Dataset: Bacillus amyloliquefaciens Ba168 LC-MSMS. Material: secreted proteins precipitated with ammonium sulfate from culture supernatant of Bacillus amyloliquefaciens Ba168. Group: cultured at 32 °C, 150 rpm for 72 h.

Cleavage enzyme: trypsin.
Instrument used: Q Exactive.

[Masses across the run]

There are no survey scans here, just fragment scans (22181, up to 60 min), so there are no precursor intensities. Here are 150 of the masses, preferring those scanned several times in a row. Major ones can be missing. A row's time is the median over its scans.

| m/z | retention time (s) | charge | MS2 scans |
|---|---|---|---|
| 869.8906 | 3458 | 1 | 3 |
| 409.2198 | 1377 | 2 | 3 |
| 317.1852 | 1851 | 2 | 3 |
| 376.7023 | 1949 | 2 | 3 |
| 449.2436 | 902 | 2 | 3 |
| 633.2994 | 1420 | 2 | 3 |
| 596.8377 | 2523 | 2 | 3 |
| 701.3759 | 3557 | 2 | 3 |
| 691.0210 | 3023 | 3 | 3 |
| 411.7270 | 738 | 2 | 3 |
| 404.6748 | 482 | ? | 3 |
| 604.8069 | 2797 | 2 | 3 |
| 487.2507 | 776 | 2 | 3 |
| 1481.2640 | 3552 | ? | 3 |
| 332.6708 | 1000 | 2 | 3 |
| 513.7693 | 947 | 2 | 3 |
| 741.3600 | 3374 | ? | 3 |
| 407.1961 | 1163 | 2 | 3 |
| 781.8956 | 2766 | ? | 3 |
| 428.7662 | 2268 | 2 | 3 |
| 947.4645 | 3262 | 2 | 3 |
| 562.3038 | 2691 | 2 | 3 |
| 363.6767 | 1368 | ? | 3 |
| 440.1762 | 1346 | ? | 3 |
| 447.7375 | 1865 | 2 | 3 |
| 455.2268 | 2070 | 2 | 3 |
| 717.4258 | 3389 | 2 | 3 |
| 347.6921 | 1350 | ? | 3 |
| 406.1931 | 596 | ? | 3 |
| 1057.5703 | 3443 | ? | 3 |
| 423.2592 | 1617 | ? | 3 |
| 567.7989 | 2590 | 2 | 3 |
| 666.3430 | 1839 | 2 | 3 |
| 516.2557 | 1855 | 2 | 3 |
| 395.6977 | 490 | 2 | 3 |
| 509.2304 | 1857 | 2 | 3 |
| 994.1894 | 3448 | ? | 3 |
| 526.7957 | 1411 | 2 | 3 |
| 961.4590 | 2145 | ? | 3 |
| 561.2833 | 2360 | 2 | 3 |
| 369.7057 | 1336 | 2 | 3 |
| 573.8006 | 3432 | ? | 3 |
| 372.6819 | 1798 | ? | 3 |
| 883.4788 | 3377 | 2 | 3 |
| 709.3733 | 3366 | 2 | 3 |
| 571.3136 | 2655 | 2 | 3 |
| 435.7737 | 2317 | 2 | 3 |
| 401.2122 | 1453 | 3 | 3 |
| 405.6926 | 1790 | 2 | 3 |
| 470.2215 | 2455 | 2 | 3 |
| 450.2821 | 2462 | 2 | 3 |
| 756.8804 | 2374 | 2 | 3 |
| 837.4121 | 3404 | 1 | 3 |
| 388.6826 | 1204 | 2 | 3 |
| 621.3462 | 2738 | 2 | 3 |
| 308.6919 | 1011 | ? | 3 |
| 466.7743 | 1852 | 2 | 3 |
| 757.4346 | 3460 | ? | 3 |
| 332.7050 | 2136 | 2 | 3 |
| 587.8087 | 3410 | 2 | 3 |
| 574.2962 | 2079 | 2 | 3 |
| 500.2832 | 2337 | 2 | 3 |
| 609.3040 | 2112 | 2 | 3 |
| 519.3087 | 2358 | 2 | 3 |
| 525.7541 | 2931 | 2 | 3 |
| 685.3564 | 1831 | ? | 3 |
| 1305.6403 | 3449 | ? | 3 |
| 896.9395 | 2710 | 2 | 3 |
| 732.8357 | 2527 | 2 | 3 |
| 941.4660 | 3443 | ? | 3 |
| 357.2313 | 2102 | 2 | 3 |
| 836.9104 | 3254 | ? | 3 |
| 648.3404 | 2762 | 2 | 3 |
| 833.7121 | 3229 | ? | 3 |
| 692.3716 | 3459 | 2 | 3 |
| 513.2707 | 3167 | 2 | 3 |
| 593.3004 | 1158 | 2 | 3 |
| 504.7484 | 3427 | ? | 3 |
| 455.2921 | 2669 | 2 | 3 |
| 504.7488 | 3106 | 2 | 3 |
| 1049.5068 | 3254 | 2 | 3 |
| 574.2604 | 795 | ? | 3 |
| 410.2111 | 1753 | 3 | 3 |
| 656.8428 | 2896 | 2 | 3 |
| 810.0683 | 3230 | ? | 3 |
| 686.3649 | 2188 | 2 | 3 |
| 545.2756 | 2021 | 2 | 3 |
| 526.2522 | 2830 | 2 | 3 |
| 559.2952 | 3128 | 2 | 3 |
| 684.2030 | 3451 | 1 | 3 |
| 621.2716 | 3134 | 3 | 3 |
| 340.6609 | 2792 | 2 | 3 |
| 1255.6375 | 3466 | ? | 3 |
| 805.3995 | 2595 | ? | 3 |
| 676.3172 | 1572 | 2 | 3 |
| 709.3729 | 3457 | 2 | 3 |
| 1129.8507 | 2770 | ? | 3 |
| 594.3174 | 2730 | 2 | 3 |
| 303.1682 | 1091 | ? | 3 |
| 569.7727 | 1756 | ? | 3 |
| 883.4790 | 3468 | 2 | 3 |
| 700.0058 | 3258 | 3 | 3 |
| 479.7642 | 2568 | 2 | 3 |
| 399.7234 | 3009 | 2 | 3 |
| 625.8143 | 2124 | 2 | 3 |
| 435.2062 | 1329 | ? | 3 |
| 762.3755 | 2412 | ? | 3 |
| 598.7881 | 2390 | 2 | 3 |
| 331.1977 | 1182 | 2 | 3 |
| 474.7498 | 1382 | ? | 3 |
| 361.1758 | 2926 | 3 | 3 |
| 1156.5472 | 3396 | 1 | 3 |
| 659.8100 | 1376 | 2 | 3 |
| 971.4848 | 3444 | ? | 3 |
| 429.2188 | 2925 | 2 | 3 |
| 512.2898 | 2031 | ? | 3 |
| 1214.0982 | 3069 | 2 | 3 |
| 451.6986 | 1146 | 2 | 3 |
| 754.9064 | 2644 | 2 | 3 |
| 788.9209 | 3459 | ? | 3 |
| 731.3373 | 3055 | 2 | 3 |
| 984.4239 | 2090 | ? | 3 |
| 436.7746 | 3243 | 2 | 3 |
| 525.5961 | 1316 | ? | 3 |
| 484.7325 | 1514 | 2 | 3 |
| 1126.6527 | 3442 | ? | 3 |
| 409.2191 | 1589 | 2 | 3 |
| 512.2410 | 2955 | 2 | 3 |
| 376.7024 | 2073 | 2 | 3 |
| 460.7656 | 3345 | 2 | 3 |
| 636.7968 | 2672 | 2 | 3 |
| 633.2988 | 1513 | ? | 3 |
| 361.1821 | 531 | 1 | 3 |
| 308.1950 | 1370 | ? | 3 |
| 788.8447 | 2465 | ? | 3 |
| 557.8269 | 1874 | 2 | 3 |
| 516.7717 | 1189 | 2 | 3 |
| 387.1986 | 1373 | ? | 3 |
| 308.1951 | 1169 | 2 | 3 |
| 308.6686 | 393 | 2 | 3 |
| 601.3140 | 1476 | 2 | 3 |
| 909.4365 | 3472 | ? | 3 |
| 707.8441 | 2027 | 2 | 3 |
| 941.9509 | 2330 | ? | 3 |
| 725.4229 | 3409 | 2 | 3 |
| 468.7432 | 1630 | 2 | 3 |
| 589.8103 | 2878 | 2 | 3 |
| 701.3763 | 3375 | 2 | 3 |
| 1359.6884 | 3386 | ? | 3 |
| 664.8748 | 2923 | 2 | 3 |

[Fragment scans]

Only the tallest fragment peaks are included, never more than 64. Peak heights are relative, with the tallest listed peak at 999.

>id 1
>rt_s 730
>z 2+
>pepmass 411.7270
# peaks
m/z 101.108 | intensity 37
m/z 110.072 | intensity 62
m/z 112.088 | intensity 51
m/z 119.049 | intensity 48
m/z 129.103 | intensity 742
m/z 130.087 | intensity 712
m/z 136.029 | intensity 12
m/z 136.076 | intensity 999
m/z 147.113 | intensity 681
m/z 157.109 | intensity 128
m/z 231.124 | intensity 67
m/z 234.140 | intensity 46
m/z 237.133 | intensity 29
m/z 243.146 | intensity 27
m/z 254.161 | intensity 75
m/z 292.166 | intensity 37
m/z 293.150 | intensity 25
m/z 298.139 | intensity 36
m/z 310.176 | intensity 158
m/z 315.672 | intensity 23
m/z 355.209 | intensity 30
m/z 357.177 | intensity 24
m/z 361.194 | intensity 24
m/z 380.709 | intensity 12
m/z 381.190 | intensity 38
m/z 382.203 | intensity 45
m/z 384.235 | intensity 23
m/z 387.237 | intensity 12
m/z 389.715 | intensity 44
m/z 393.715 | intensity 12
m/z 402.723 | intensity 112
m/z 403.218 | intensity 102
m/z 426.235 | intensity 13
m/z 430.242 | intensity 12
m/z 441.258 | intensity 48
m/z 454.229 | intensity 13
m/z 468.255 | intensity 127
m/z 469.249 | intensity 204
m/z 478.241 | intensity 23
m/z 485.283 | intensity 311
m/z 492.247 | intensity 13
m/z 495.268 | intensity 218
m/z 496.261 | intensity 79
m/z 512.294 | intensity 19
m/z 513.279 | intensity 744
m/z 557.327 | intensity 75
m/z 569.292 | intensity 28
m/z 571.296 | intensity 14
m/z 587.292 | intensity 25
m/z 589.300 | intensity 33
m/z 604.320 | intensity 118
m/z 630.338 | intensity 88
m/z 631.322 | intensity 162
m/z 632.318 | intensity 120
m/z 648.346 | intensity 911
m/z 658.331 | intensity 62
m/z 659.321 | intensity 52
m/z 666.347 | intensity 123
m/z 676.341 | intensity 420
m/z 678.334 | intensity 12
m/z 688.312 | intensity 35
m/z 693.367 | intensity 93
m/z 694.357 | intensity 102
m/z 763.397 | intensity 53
Peptide: RPTGTYK
Estimated confidence: secure
Protein: Endo-1,4-beta-xylanase (xynA, E0YL13)
Peak assignments: 101.11 = imm K, 112.09 = imm R-NH3, 129.10 = y1-H2O, 130.09 = y1-NH3, 136.08 = imm Y, 147.11 = y1, 237.13 = b2-NH3, 254.16 = b2, 292.17 = y2-H2O, 293.15 = y2-NH3, 310.18 = y2, 355.21 = b3, 357.18 = int PTGT, 402.72 = precursor-H2O++, 403.22 = precursor-NH3++, 485.28 = a5, 495.27 = b5-H2O, 513.28 = b5, 569.29 = y5, 648.35 = a6, 658.33 = b6-H2O, 659.32 = b6-NH3, 666.35 = y6, 676.34 = b6

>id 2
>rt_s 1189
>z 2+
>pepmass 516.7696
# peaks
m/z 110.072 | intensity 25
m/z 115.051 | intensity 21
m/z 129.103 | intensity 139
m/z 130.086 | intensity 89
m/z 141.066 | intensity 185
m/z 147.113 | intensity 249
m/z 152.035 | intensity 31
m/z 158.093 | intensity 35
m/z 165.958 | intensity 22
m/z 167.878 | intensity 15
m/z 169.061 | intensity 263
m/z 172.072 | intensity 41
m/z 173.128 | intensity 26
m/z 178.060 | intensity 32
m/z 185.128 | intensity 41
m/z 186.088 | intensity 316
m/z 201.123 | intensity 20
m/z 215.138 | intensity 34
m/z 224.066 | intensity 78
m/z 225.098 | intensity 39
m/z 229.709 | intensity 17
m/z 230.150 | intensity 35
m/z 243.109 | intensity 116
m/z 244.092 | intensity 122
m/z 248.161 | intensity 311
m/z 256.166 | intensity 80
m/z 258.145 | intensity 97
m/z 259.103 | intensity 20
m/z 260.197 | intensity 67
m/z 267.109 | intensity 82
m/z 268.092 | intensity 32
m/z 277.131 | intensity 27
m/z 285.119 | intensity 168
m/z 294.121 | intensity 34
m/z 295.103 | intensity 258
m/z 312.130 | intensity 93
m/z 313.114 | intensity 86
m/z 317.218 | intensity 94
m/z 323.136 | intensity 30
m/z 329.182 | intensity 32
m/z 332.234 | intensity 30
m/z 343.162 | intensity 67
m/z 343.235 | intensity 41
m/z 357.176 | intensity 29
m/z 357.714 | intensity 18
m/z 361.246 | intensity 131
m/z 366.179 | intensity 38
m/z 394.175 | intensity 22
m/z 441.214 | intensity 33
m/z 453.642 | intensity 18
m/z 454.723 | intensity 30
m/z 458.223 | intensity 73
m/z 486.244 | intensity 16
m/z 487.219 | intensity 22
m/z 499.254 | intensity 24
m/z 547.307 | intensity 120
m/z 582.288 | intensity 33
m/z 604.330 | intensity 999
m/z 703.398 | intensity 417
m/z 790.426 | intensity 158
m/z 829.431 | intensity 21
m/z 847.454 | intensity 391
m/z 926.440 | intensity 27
Peptide: ANGSVGGEITK
Estimated confidence: secure
Protein: Spore protein (BKP66_04770, A0AAP7NA88)
Peak assignments: 115.05 = int GG, 129.10 = y1-H2O, 130.09 = y1-NH3, 147.11 = y1, 158.09 = a2, 169.06 = b2-NH3, 172.07 = int NG, 186.09 = b2, 215.14 = int IT, 225.10 = b3-H2O, 230.15 = y2-H2O, 243.11 = b3, 244.09 = int GGE, 248.16 = y2, 259.10 = int NGS, 312.13 = b4-H2O, 313.11 = b4-NH3, 343.16 = int VGGE, 343.24 = y3-H2O, 357.18 = int GGEI, 361.25 = y3, 547.31 = y5, 604.33 = y6, 703.40 = y7, 790.43 = y8, 847.45 = y9

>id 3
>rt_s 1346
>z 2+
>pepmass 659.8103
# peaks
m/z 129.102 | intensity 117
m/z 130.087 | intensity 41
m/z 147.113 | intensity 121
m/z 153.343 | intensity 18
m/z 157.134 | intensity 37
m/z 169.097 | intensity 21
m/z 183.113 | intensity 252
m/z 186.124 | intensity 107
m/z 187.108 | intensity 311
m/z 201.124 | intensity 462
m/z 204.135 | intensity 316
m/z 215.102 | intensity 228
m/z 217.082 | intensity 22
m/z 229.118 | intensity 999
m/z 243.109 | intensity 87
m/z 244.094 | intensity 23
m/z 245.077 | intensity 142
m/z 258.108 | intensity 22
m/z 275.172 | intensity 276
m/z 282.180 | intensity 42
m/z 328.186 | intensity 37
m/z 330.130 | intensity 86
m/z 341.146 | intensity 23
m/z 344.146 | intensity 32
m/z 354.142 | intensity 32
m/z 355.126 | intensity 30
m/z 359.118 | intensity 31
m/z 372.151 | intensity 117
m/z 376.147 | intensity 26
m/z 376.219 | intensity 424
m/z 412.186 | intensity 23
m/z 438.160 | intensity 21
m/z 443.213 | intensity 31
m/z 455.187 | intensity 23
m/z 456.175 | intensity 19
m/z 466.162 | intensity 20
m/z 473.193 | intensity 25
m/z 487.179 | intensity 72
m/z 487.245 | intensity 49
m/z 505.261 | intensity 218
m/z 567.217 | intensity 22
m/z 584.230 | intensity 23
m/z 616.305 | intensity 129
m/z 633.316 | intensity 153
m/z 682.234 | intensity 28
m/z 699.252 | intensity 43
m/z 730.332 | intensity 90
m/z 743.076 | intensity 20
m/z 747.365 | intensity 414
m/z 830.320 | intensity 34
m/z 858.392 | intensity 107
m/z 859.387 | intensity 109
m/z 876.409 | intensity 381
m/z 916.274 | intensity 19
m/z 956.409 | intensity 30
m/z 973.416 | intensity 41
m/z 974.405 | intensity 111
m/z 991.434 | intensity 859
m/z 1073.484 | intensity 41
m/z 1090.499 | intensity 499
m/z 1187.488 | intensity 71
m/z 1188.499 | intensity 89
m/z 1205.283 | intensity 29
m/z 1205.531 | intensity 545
Peptide: IDVDENQETAGK
Estimated confidence: secure
Protein: Thioredoxin (trxA, A0A0D7XV65)
Peak assignments: 129.10 = y1-H2O, 130.09 = y1-NH3, 147.11 = y1, 186.12 = y2-H2O, 187.11 = y2-NH3, 201.12 = a2, 204.14 = y2, 215.10 = int DV, 217.08 = int DE-CO, 229.12 = b2, 243.11 = int NQ, 244.09 = int EN, 245.08 = int DE, 258.11 = int QE, 275.17 = y3, 328.19 = b3, 330.13 = int DVD, 344.15 = int VDE, 354.14 = int ENQ-H2O, 359.12 = int DEN, 372.15 = int ENQ, 376.22 = y4, 443.21 = b4, 487.18 = int DENQ, 487.25 = y5-H2O, 505.26 = y5, 633.32 = y6, 730.33 = y7-NH3, 747.37 = y7, 858.39 = y8-H2O, 859.39 = y8-NH3, 876.41 = y8, 973.42 = y9-H2O, 974.41 = y9-NH3, 991.43 = y9, 1073.48 = y10-NH3, 1090.50 = y10, 1188.50 = y11-NH3, 1205.53 = y11

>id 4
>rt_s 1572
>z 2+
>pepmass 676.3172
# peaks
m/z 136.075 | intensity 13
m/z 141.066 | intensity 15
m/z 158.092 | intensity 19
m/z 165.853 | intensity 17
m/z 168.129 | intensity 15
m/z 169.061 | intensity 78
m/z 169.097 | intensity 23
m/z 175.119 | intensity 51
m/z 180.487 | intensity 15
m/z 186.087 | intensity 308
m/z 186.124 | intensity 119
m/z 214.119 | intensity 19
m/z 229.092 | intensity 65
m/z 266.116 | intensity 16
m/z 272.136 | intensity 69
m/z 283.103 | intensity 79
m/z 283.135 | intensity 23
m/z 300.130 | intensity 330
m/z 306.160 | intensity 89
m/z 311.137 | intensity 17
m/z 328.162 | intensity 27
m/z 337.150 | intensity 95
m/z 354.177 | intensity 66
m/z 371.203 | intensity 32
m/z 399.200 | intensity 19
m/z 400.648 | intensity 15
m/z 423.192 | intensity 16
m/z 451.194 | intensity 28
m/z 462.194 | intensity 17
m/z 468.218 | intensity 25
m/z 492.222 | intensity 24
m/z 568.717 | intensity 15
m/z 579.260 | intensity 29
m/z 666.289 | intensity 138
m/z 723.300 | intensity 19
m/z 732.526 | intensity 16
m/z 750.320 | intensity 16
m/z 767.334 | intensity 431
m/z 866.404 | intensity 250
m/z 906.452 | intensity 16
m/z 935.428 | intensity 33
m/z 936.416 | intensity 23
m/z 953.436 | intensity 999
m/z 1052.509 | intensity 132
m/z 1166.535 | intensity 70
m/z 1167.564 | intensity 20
Peptide: ANNVSVTSSGEMR
Estimated confidence: secure
Protein: Beta-glucanase (bglS, D0EFQ1)
Peak assignments: 158.09 = a2, 169.06 = b2-NH3, 175.12 = y1, 186.09 = b2, 186.12 = int NV-CO, 214.12 = int NV, 229.09 = int NN, 272.14 = a3, 283.10 = b3-NH3, 300.13 = b3, 306.16 = y2, 328.16 = int NNV, 371.20 = a4, 399.20 = b4, 468.22 = b5-H2O, 492.22 = y4, 579.26 = y5, 666.29 = y6, 767.33 = y7, 866.40 = y8, 935.43 = y9-H2O, 936.42 = y9-NH3, 953.44 = y9, 1052.51 = y10, 1166.54 = y11

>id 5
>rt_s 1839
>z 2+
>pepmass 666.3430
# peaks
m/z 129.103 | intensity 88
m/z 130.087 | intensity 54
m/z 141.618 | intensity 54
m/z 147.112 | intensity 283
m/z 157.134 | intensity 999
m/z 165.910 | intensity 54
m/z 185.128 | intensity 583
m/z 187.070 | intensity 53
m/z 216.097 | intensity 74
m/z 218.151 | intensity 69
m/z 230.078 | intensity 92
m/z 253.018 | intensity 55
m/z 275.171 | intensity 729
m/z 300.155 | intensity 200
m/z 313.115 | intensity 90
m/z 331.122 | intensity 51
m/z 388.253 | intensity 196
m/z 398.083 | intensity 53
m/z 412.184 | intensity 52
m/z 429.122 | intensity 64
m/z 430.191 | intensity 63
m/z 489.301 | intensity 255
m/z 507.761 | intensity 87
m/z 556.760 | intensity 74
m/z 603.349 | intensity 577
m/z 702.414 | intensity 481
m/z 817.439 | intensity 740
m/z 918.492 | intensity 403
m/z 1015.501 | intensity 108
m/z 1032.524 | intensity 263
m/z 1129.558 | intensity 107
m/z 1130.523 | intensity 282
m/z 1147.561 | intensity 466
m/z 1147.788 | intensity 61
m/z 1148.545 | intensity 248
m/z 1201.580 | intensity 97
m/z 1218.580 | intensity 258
Peptide: LADNTDVNTIGAK
Estimated confidence: secure
Protein: General stress protein (BKP66_18175, A0A0D7XRG5)
Peak assignments: 129.10 = y1-H2O, 130.09 = y1-NH3, 147.11 = y1, 157.13 = a2, 185.13 = b2, 187.07 = int AD, 216.10 = int NT, 218.15 = y2, 230.08 = int DN, 275.17 = y3, 300.16 = b3, 313.12 = int DNT-H2O, 331.12 = int DNT, 388.25 = y4, 430.19 = int NTDV, 489.30 = y5, 507.76 = y10-H2O++, 603.35 = y6, 702.41 = y7, 817.44 = y8, 918.49 = y9, 1015.50 = y10-NH3, 1032.52 = y10, 1129.56 = y11-H2O, 1130.52 = y11-NH3, 1147.56 = y11, 1201.58 = y12-NH3, 1218.58 = y12

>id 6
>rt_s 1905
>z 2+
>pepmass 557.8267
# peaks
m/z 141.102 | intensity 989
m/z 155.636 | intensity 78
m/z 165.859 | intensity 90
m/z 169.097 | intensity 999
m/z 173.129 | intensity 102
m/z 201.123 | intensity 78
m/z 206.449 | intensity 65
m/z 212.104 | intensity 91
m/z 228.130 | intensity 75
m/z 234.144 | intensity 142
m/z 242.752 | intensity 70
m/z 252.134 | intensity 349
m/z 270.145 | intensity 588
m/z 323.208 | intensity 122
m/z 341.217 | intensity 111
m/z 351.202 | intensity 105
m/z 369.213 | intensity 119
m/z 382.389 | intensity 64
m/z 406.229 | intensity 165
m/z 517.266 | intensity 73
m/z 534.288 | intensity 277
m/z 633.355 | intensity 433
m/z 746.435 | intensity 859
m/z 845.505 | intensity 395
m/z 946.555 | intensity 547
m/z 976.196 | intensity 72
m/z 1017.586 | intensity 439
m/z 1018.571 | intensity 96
Peptide: PATVLVQTASK
Estimated confidence: secure
Protein: Phosphocarrier protein HPr (BKP66_02545, A0A0D7XVZ3)
Peak assignments: 141.10 = a2, 169.10 = b2, 173.13 = int TV-CO, 201.12 = int TV, 234.14 = y2, 252.13 = b3-H2O, 270.15 = b3, 341.22 = a4, 351.20 = b4-H2O, 369.21 = b4, 406.23 = y4, 517.27 = y5-NH3, 534.29 = y5, 633.36 = y6, 746.44 = y7, 845.51 = y8, 946.56 = y9, 1017.59 = y10

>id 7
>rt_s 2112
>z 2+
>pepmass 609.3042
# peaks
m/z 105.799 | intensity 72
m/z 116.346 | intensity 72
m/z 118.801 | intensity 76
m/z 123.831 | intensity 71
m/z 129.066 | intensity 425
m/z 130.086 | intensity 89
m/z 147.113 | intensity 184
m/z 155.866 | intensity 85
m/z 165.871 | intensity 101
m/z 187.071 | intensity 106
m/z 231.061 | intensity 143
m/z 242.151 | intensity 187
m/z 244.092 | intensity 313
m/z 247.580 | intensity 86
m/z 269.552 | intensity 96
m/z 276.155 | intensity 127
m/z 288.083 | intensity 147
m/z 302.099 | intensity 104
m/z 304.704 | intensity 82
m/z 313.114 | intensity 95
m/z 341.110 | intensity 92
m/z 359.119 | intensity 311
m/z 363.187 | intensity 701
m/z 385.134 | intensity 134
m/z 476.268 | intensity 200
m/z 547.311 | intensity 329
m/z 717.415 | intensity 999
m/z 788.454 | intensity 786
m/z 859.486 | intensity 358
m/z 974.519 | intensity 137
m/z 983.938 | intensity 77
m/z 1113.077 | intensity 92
Peptide: AGDDAAGLAISEK
Estimated confidence: secure
Protein: Flagellin (BKP66_08155, A0AAP7N7L8)
Peak assignments: 129.07 = b2, 130.09 = y1-NH3, 147.11 = y1, 187.07 = int DA, 231.06 = int DD, 242.15 = int AGL, 244.09 = b3, 276.16 = y2, 288.08 = int GDD, 302.10 = int DDA, 341.11 = b4-H2O, 359.12 = b4, 363.19 = y3, 476.27 = y4, 547.31 = y5, 717.42 = y7, 788.45 = y8, 859.49 = y9, 974.52 = y10

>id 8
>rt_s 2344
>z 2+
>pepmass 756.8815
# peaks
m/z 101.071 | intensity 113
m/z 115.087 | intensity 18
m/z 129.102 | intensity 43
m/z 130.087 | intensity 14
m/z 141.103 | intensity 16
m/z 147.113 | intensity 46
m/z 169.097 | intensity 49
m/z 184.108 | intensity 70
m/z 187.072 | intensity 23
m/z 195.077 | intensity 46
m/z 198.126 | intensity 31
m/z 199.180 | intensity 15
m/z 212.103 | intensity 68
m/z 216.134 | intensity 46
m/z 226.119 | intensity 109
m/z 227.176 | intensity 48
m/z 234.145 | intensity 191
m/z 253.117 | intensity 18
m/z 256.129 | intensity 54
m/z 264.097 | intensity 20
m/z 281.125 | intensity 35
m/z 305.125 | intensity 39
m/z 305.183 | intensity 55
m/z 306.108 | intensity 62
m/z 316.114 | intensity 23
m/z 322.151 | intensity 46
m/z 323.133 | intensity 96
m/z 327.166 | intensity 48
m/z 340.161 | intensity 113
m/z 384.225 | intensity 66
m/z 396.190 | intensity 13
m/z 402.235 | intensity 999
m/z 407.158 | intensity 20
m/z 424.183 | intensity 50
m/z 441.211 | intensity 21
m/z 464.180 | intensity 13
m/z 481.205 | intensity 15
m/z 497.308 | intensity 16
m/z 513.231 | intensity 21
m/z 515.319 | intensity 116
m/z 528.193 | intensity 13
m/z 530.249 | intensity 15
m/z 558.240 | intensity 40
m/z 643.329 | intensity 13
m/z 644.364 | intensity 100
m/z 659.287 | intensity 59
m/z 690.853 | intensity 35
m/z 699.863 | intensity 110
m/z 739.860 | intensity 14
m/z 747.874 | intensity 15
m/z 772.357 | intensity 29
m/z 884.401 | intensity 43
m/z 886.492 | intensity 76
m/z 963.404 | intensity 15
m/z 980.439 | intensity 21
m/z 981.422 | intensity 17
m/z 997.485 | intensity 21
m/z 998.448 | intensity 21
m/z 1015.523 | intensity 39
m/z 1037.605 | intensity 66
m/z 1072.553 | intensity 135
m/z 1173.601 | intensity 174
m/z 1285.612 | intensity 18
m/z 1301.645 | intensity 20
Peptide: NPQTGEEIEIPASK
Estimated confidence: secure
Protein: DNA-binding protein (hbs, A0A0D7XQI0)
Peak assignments: 101.07 = imm Q, 129.10 = y1-H2O, 130.09 = y1-NH3, 141.10 = int PA-CO, 147.11 = y1, 169.10 = int PA, 184.11 = a2, 187.07 = int GE, 195.08 = b2-NH3, 198.13 = int PQ-CO, 212.10 = b2, 216.13 = y2-H2O, 226.12 = int PQ, 234.15 = y2, 256.13 = int PAS, 305.18 = y3, 316.11 = int GEE, 322.15 = b3-H2O, 323.13 = b3-NH3, 327.17 = int PQT, 340.16 = b3, 384.23 = y4-H2O, 402.24 = y4, 424.18 = b4-NH3, 441.21 = b4, 481.21 = b5-NH3, 497.31 = y5-H2O, 513.23 = int PQTGE, 515.32 = y5, 644.36 = y6, 690.85 = y13-H2O++, 699.86 = y13++, 747.87 = precursor-H2O++, 886.49 = y8, 980.44 = b9-H2O, 981.42 = b9-NH3, 998.45 = b9, 1015.52 = y9, 1072.55 = y10, 1173.60 = y11, 1301.65 = y12

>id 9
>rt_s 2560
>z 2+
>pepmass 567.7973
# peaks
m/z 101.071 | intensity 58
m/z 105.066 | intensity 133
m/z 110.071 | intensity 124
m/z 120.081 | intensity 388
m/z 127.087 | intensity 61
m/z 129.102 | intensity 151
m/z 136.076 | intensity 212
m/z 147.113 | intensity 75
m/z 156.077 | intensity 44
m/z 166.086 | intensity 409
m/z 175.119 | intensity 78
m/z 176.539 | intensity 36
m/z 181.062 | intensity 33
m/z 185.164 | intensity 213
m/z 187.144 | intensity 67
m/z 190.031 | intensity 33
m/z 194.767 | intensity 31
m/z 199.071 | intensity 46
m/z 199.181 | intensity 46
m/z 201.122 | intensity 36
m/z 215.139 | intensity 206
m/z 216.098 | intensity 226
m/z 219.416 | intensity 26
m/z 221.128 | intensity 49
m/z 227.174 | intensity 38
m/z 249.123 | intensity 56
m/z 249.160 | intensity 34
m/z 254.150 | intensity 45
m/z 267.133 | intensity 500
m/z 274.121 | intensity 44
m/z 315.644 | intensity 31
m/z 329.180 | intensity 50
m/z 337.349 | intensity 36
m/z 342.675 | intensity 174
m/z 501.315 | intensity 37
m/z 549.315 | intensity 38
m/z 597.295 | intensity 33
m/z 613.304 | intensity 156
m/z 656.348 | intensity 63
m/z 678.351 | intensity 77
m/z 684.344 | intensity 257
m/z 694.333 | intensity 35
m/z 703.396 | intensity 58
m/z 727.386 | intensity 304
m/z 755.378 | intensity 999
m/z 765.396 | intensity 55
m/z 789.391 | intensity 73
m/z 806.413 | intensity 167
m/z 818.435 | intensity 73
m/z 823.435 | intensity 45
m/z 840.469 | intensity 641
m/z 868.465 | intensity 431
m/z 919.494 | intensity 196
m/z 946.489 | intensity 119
Peptide: SQLQEFVQR
Estimated confidence: secure
Protein: Ribonuclease 3 (rncS, A0AAP3YGC3)
Peak assignments: 101.07 = imm Q, 120.08 = imm F, 175.12 = y1, 199.07 = b2-NH3, 216.10 = b2, 329.18 = b3, 549.32 = y4, 678.35 = y5, 789.39 = y6-NH3, 806.41 = y6, 919.49 = y7

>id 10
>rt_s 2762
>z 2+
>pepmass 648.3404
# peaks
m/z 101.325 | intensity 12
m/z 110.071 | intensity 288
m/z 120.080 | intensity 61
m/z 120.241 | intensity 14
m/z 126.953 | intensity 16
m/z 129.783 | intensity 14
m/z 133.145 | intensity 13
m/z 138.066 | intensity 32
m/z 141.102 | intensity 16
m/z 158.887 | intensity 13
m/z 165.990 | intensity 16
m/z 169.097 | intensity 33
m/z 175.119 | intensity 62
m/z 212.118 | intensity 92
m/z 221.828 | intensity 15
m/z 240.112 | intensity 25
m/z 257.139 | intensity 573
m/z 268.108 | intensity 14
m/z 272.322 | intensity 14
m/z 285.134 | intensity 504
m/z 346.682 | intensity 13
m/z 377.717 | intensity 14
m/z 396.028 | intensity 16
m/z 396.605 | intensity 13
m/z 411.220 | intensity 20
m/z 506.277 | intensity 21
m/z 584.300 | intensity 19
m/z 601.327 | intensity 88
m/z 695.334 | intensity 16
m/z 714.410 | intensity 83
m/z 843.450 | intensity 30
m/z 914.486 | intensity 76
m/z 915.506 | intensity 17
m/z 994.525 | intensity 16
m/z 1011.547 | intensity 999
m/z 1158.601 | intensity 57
Peptide: HFPAELPVTER
Estimated confidence: secure
Protein: UDP-4-amino-4, 6-dideoxy-N-acetyl-beta-L-altrosamine transaminase (BKP66_08805, A0AAP7N7W1)
Peak assignments: 110.07 = imm H, 120.08 = imm F, 141.10 = int PA-CO, 169.10 = int PA, 175.12 = y1, 257.14 = a2, 285.13 = b2, 411.22 = int PAEL, 506.28 = y9++, 584.30 = y5-NH3, 601.33 = y5, 695.33 = b6, 714.41 = y6, 843.45 = y7, 914.49 = y8, 994.53 = y9-NH3, 1011.55 = y9, 1158.60 = y10

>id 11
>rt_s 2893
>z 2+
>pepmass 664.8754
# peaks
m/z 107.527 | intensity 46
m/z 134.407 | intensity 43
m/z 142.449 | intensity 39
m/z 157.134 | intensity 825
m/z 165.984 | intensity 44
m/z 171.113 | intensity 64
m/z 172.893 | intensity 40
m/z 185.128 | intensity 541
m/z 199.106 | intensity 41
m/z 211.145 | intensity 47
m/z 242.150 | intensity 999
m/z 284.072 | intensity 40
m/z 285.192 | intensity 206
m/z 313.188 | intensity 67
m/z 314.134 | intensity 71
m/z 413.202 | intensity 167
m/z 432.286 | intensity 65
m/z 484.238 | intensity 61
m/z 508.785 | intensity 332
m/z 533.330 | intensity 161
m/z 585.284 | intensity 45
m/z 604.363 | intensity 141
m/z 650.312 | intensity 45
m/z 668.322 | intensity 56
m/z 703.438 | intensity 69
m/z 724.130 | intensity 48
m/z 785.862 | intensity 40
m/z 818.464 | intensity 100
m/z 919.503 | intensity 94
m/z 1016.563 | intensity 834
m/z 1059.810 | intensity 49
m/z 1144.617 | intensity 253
Peptide: AIGASGEGKELLAL
Estimated confidence: outside chance
Protein: Catalase (PV946_07620, A0AAP3YDE9), if the peptide is right
Peak assignments: 157.13 = a2, 171.11 = int IG, 185.13 = b2, 242.15 = b3, 285.19 = a4, 313.19 = b4, 508.79 = y10++, 1016.56 = y10, 1144.62 = y12

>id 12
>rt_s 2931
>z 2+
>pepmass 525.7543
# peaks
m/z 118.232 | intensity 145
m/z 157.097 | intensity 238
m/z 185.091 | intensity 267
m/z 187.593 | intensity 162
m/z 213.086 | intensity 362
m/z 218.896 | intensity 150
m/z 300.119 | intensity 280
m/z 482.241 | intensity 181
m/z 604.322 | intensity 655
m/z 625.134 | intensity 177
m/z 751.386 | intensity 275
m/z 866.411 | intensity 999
Peptide: SPDFGQFPR
Estimated confidence: secure
Protein: 1,4-dihydroxy-2-naphthoyl-CoA synthase (menB, A0AAP3YDF7)
Peak assignments: 157.10 = a2, 185.09 = b2, 213.09 = int PD, 300.12 = b3, 482.24 = y8++, 604.32 = y5, 751.39 = y6, 866.41 = y7

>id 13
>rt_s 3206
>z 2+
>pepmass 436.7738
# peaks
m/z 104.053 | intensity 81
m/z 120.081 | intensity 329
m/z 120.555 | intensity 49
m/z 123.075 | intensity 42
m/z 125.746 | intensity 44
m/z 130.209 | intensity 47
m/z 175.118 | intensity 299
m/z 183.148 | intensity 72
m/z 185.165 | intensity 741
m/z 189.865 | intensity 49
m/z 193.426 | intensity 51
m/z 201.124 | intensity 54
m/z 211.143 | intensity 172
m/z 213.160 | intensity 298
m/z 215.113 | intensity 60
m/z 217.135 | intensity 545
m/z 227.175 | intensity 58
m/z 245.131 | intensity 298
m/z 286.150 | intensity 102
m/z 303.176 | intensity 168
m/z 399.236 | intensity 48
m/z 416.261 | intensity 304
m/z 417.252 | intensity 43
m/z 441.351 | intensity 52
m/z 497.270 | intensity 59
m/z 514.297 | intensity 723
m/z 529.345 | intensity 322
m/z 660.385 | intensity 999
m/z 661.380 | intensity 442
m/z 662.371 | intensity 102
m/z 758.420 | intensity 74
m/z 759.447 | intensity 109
Peptide: LVMLLAGR
Estimated confidence: secure
Protein: Aspartate--tRNA(Asp/Asn) ligase (aspS, A0AAP4DHT1)
Peak assignments: 104.05 = imm M, 175.12 = y1, 185.17 = a2, 213.16 = b2, 215.11 = y2-NH3, 217.14 = int ML-CO, 227.18 = int LL, 245.13 = int ML, 286.15 = y3-NH3, 303.18 = y3, 399.24 = y4-NH3, 416.26 = y4, 529.35 = y5, 660.39 = y6, 759.45 = y7

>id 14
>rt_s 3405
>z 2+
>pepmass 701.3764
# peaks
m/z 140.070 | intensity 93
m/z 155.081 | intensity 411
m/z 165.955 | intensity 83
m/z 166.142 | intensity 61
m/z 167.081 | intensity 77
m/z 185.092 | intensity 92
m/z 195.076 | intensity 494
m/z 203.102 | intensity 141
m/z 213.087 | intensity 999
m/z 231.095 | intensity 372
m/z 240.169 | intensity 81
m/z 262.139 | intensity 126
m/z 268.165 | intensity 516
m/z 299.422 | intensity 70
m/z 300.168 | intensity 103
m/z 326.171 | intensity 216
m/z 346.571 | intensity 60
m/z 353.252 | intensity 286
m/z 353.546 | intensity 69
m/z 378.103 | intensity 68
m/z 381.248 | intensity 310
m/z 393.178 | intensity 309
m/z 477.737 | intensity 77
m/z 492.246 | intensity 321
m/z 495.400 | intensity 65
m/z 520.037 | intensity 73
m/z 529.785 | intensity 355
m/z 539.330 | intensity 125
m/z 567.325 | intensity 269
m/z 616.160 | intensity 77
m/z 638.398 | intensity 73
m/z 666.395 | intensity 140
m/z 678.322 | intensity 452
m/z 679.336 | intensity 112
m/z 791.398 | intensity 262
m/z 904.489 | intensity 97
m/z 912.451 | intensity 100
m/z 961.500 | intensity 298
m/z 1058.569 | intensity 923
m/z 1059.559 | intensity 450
Peptide: ETLPGLIWVMDK
Estimated confidence: secure
Protein: Uncharacterized protein (Q70K07)
Peak assignments: 155.08 = int PG, 203.10 = a2, 213.09 = b2-H2O, 231.10 = b2, 262.14 = y2, 268.17 = int LPG, 300.17 = int IW, 326.17 = b3-H2O, 381.25 = int LPGL, 393.18 = y3, 492.25 = y4, 529.79 = y9++, 567.33 = int PGLIW, 666.40 = int PGLIWV, 678.32 = y5, 791.40 = y6, 904.49 = y7, 961.50 = y8, 1058.57 = y9

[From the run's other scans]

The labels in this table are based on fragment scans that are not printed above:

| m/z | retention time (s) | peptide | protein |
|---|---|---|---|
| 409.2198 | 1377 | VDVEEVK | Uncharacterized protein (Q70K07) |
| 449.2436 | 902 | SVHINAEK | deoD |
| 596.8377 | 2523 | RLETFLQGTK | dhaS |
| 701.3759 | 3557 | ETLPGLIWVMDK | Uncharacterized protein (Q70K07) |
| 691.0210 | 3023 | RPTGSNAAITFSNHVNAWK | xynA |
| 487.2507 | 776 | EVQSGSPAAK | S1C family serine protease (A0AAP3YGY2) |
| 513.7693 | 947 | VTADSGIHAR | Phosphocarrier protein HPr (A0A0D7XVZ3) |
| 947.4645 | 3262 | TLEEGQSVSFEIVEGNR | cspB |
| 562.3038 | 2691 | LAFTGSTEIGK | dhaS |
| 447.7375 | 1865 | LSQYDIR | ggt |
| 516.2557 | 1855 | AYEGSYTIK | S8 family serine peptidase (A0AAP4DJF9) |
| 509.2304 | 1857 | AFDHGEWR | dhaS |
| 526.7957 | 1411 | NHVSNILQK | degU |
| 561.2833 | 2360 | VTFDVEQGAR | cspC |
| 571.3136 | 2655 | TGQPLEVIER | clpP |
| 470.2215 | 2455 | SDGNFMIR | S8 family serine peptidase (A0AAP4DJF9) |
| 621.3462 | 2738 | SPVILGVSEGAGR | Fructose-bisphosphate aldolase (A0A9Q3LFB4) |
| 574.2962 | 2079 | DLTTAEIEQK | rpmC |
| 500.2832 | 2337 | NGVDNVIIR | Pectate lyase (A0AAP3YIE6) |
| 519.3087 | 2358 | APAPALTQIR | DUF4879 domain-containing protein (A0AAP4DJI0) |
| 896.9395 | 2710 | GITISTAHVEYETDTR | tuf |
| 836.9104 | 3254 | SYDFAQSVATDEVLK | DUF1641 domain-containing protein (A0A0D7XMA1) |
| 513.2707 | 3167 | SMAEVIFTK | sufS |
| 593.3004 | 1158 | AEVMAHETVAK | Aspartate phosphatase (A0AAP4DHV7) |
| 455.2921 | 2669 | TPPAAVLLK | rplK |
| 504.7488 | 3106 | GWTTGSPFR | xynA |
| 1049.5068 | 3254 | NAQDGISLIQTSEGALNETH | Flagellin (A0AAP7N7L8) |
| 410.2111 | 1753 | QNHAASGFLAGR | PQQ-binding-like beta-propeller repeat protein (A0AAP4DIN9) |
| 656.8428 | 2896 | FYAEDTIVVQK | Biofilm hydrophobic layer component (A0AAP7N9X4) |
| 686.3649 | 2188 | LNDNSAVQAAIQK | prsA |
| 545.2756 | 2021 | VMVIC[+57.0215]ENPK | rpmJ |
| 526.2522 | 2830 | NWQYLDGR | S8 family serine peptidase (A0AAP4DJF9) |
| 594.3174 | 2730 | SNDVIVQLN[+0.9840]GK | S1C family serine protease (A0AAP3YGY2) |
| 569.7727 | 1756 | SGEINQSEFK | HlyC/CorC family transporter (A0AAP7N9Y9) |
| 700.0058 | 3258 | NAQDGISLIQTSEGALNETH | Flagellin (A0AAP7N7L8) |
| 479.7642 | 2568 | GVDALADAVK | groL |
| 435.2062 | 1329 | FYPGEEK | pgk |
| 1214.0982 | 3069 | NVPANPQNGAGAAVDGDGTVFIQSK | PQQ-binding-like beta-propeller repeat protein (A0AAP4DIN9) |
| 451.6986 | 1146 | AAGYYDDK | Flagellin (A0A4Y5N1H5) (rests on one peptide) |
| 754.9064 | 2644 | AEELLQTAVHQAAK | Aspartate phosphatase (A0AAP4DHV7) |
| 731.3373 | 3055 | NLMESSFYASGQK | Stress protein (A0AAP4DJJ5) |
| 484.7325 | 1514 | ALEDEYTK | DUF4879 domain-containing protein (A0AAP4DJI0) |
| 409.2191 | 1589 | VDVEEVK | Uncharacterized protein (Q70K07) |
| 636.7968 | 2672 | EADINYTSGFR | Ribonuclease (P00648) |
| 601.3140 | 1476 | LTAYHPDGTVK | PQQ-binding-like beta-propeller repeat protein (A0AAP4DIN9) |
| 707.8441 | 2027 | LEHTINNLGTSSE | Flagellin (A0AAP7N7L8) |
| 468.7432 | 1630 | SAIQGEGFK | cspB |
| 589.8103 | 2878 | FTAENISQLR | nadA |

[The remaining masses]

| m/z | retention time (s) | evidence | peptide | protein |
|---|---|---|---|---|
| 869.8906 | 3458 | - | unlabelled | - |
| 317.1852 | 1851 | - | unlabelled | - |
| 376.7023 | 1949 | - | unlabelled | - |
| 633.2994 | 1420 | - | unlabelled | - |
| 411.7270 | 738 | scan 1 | RPTGTYK | xynA |
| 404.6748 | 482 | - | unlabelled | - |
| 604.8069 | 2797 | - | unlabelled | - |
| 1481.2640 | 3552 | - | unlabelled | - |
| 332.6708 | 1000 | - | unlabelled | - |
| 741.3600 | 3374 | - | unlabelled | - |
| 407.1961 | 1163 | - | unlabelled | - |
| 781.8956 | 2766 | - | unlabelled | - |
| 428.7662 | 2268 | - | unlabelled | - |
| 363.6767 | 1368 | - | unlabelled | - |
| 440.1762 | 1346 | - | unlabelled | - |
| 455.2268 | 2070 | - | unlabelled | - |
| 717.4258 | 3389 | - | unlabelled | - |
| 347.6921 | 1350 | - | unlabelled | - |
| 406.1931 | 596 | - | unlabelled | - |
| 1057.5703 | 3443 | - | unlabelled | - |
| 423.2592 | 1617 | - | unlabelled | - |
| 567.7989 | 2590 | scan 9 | SQLQEFVQR | rncS |
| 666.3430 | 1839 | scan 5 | LADNTDVNTIGAK | General stress protein (A0A0D7XRG5) |
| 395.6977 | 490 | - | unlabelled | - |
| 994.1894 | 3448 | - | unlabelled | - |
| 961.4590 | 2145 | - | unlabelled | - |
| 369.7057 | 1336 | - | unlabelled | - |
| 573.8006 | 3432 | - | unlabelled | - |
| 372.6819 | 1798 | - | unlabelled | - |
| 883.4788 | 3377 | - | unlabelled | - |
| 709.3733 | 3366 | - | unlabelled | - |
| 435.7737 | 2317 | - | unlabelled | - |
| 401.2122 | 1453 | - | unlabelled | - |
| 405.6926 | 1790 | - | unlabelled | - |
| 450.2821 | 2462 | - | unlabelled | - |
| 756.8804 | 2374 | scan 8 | NPQTGEEIEIPASK | hbs |
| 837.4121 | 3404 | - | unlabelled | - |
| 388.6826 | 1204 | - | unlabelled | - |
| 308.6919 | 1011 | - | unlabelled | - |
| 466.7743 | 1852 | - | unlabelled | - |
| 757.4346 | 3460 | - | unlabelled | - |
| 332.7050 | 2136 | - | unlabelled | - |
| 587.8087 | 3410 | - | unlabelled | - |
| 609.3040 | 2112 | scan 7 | AGDDAAGLAISEK | Flagellin (A0AAP7N7L8) |
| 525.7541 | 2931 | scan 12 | SPDFGQFPR | menB |
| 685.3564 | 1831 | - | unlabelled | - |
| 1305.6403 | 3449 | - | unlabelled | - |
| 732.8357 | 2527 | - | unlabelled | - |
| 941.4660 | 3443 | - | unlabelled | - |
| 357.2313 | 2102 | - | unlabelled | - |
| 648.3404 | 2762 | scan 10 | HFPAELPVTER | UDP-4-amino-4, 6-dideoxy-N-acetyl-beta-L-altrosamine transaminase (A0AAP7N7W1) |
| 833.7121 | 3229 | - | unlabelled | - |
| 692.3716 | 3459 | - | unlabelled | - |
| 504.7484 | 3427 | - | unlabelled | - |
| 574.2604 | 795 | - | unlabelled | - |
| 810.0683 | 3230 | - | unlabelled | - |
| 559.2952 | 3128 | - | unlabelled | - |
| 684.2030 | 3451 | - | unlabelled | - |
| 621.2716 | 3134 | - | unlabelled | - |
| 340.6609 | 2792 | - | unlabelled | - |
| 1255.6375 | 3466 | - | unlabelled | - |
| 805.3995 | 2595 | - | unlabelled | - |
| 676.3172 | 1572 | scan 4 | ANNVSVTSSGEMR | bglS |
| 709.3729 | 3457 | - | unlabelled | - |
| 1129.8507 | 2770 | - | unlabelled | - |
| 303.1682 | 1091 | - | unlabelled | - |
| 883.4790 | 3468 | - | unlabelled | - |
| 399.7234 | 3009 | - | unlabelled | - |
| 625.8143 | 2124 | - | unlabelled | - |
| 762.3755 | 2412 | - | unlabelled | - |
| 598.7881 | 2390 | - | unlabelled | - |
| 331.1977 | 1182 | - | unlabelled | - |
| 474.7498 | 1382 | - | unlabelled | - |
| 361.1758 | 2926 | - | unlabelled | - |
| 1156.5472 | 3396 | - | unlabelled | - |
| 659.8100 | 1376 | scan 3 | IDVDENQETAGK | trxA |
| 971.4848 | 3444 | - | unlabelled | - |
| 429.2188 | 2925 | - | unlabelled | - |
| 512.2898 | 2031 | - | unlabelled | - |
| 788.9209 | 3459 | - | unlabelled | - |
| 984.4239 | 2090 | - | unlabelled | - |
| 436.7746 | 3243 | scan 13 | LVMLLAGR | aspS |
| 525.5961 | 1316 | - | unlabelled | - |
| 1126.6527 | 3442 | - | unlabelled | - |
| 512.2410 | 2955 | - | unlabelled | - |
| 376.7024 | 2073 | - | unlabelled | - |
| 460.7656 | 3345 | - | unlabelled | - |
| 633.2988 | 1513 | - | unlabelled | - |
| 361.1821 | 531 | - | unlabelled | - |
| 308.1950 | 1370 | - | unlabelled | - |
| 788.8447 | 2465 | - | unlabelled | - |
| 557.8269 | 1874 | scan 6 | PATVLVQTASK | Phosphocarrier protein HPr (A0A0D7XVZ3) |
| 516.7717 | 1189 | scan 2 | ANGSVGGEITK | Spore protein (A0AAP7NA88) |
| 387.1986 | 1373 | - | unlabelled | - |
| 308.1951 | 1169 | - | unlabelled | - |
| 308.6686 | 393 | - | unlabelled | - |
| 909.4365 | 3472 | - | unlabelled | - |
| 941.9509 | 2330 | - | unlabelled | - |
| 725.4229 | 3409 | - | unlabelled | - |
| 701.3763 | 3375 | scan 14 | ETLPGLIWVMDK | Uncharacterized protein (Q70K07) |
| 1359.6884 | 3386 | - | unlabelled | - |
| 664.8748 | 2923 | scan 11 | AIGASGEGKELLAL (only a guess) | Catalase (A0AAP3YDE9), if the peptide is right |

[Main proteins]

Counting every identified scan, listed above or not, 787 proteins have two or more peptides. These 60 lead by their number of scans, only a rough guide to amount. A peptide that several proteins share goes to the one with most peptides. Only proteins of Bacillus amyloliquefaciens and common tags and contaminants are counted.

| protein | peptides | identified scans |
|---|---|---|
| Flagellin (BKP66_08155, A0AAP7N7L8) | 43 | 219 |
| PQQ-binding-like beta-propeller repeat protein (PV946_07980, A0AAP4DIN9) | 41 | 100 |
| Endo-1,4-beta-xylanase (xynA, E0YL13) | 33 | 70 |
| S8 family serine peptidase (PV946_12300, A0AAP4DJF9) | 32 | 52 |
| Thioredoxin (trxA, A0A0D7XV65) | 9 | 47 |
| Aspartate phosphatase (PV946_08120, A0AAP4DHV7) | 27 | 43 |
| Keratin, type II cytoskeletal 1 (KRT1, P04264, Homo sapiens), a common contaminant | 30 | 42 |
| Elongation factor Tu (tuf, A0A1Y0X6W7) | 19 | 41 |
| Aconitate hydratase (acnA, A0AAP4DIZ6) | 32 | 38 |
| DNA-directed RNA polymerase subunit beta' (rpoC, A0AAP3YIJ0) | 34 | 36 |
| Uncharacterized protein (Q70K07) | 7 | 36 |
| DNA-directed RNA polymerase subunit beta (rpoB, A0A9Q3LN71) | 32 | 35 |
| Glutathione hydrolase proenzyme (ggt, A0AAP4DGA4) | 25 | 34 |
| Aldehyde dehydrogenase (dhaS, A2RH33) | 20 | 34 |
| Pectate lyase (PV946_19395, A0AAP3YIE6) | 26 | 33 |
| Glucuronoxylanase XynC (ynfF, Q70K02) | 25 | 33 |
| Chaperonin GroEL (groL, A0A9Q3LHX1) | 24 | 33 |
| Keratin, type I cytoskeletal 10 (KRT10, P13645, Homo sapiens), a common contaminant | 23 | 33 |
| S1C family serine protease (PV946_17635, A0AAP3YGY2) | 20 | 33 |
| Surfactin synthetase B (srfAB, Q70KJ6) | 28 | 29 |
| Multifunctional 2',3'-cyclic-nucleotide 2'-phosphodiesterase/3'-nucleotidase/5'-nucleotidase (PV946_19580, A0AAP3YIN0) | 24 | 29 |
| 6-phosphogluconate dehydrogenase, decarboxylating (BKP66_13560, A0A9Q3LFR3) | 23 | 29 |
| Glutamate synthase large subunit (gltB, A0AAP3YAL2) | 27 | 28 |
| PBP1A family penicillin-binding protein (PV946_01115, A0AAP3YC01) | 26 | 28 |
| Elongation factor G (fusA, A0A9Q3QJE7) | 23 | 28 |
| Glyceraldehyde-3-phosphate dehydrogenase (gap, A0A0D7XTZ6) | 21 | 28 |
| Ketol-acid reductoisomerase (NADP(+)) (ilvC, A0AAP3YD68) | 19 | 27 |
| Chaperone protein DnaK (dnaK, A0AAP3YCW6) | 21 | 26 |
| Translation initiation factor IF-2 (infB, A0AAP4DIS5) | 20 | 26 |
| Trypsin-like peptidase domain-containing protein (PV946_09955, A0AAP3YEU8) | 18 | 26 |
| 2-oxoglutarate dehydrogenase E1 component (odhA, A0AAP7N6G8) | 24 | 25 |
| Alpha-amylase (B0FYX9) | 19 | 25 |
| Foldase protein PrsA (prsA, A0AAP7NCD6) | 15 | 25 |
| S8 family serine peptidase (PV946_07170, A0AAP3YD87) | 19 | 24 |
| Enolase (eno, A0A9Q3LJG5) | 18 | 24 |
| Isocitrate dehydrogenase [NADP] (BKP66_11235, A0AAP7N6T6) | 18 | 24 |
| Lytic polysaccharide monooxygenase (PV946_14480, A0AAP3YG35) | 15 | 24 |
| Stress protein (PV946_17395, A0AAP4DJJ5) | 4 | 24 |
| SDR family NAD(P)-dependent oxidoreductase (PV946_01890, A0AAP4DGU0) | 23 | 23 |
| Nitrite reductase [NAD(P)H] large subunit (H2O1_2825, A0A5P6A642) | 21 | 23 |
| S8 family peptidase (PV946_09805, A0AAP3YES9) | 19 | 23 |
| ATP synthase subunit alpha (atpA, Q659H2) | 18 | 22 |
| Fructose-bisphosphate aldolase (PV946_06670, A0A9Q3LFB4) | 14 | 22 |
| DNA-binding response regulator (degU, A3KLC2) | 12 | 22 |
| Large ribosomal subunit protein uL15 (rplO, A0A9Q5JNQ1) | 12 | 22 |
| Keratin, type I cytoskeletal 9 (KRT9, P35527, Homo sapiens), a common contaminant | 16 | 21 |
| Succinate--CoA ligase [ADP-forming] subunit beta (sucC, A0A9Q3LHZ5) | 15 | 21 |
| Transcription elongation factor GreA (greA, A0A9Q3LFC9) | 9 | 21 |
| Phosphoglycerate kinase (pgk, A0AAP3YD70) | 18 | 20 |
| ATP synthase subunit beta (atpD, A0AAP7N8E0) | 17 | 19 |
| Glutamine synthetase (glnA, A0AAP3YGI1) | 15 | 19 |
| Large ribosomal subunit protein uL2 (rplB, A0A0D7XL83) | 15 | 19 |
| DinB family protein (PV946_18650, A0AAP3YHA9) | 13 | 19 |
| Bacillomycin D hybrid PKS/NRPS BamA (bamA, A0AAP3YFX1) | 17 | 18 |
| Inosine-5'-monophosphate dehydrogenase (guaB, D1MF29) | 17 | 18 |
| ATP-dependent zinc metalloprotease FtsH (ftsH, A0A9Q3LMN2) | 16 | 18 |
| Ribonuclease Y (rny, A0A0D7XZI1) | 16 | 18 |
| Serine hydroxymethyltransferase (glyA, A0AAP3YCY5) | 14 | 18 |
| Aldo/keto reductase (PV946_07930, A0AAP3YDG3) | 12 | 18 |
| Beta-glucanase (bglS, D0EFQ1) | 9 | 18 |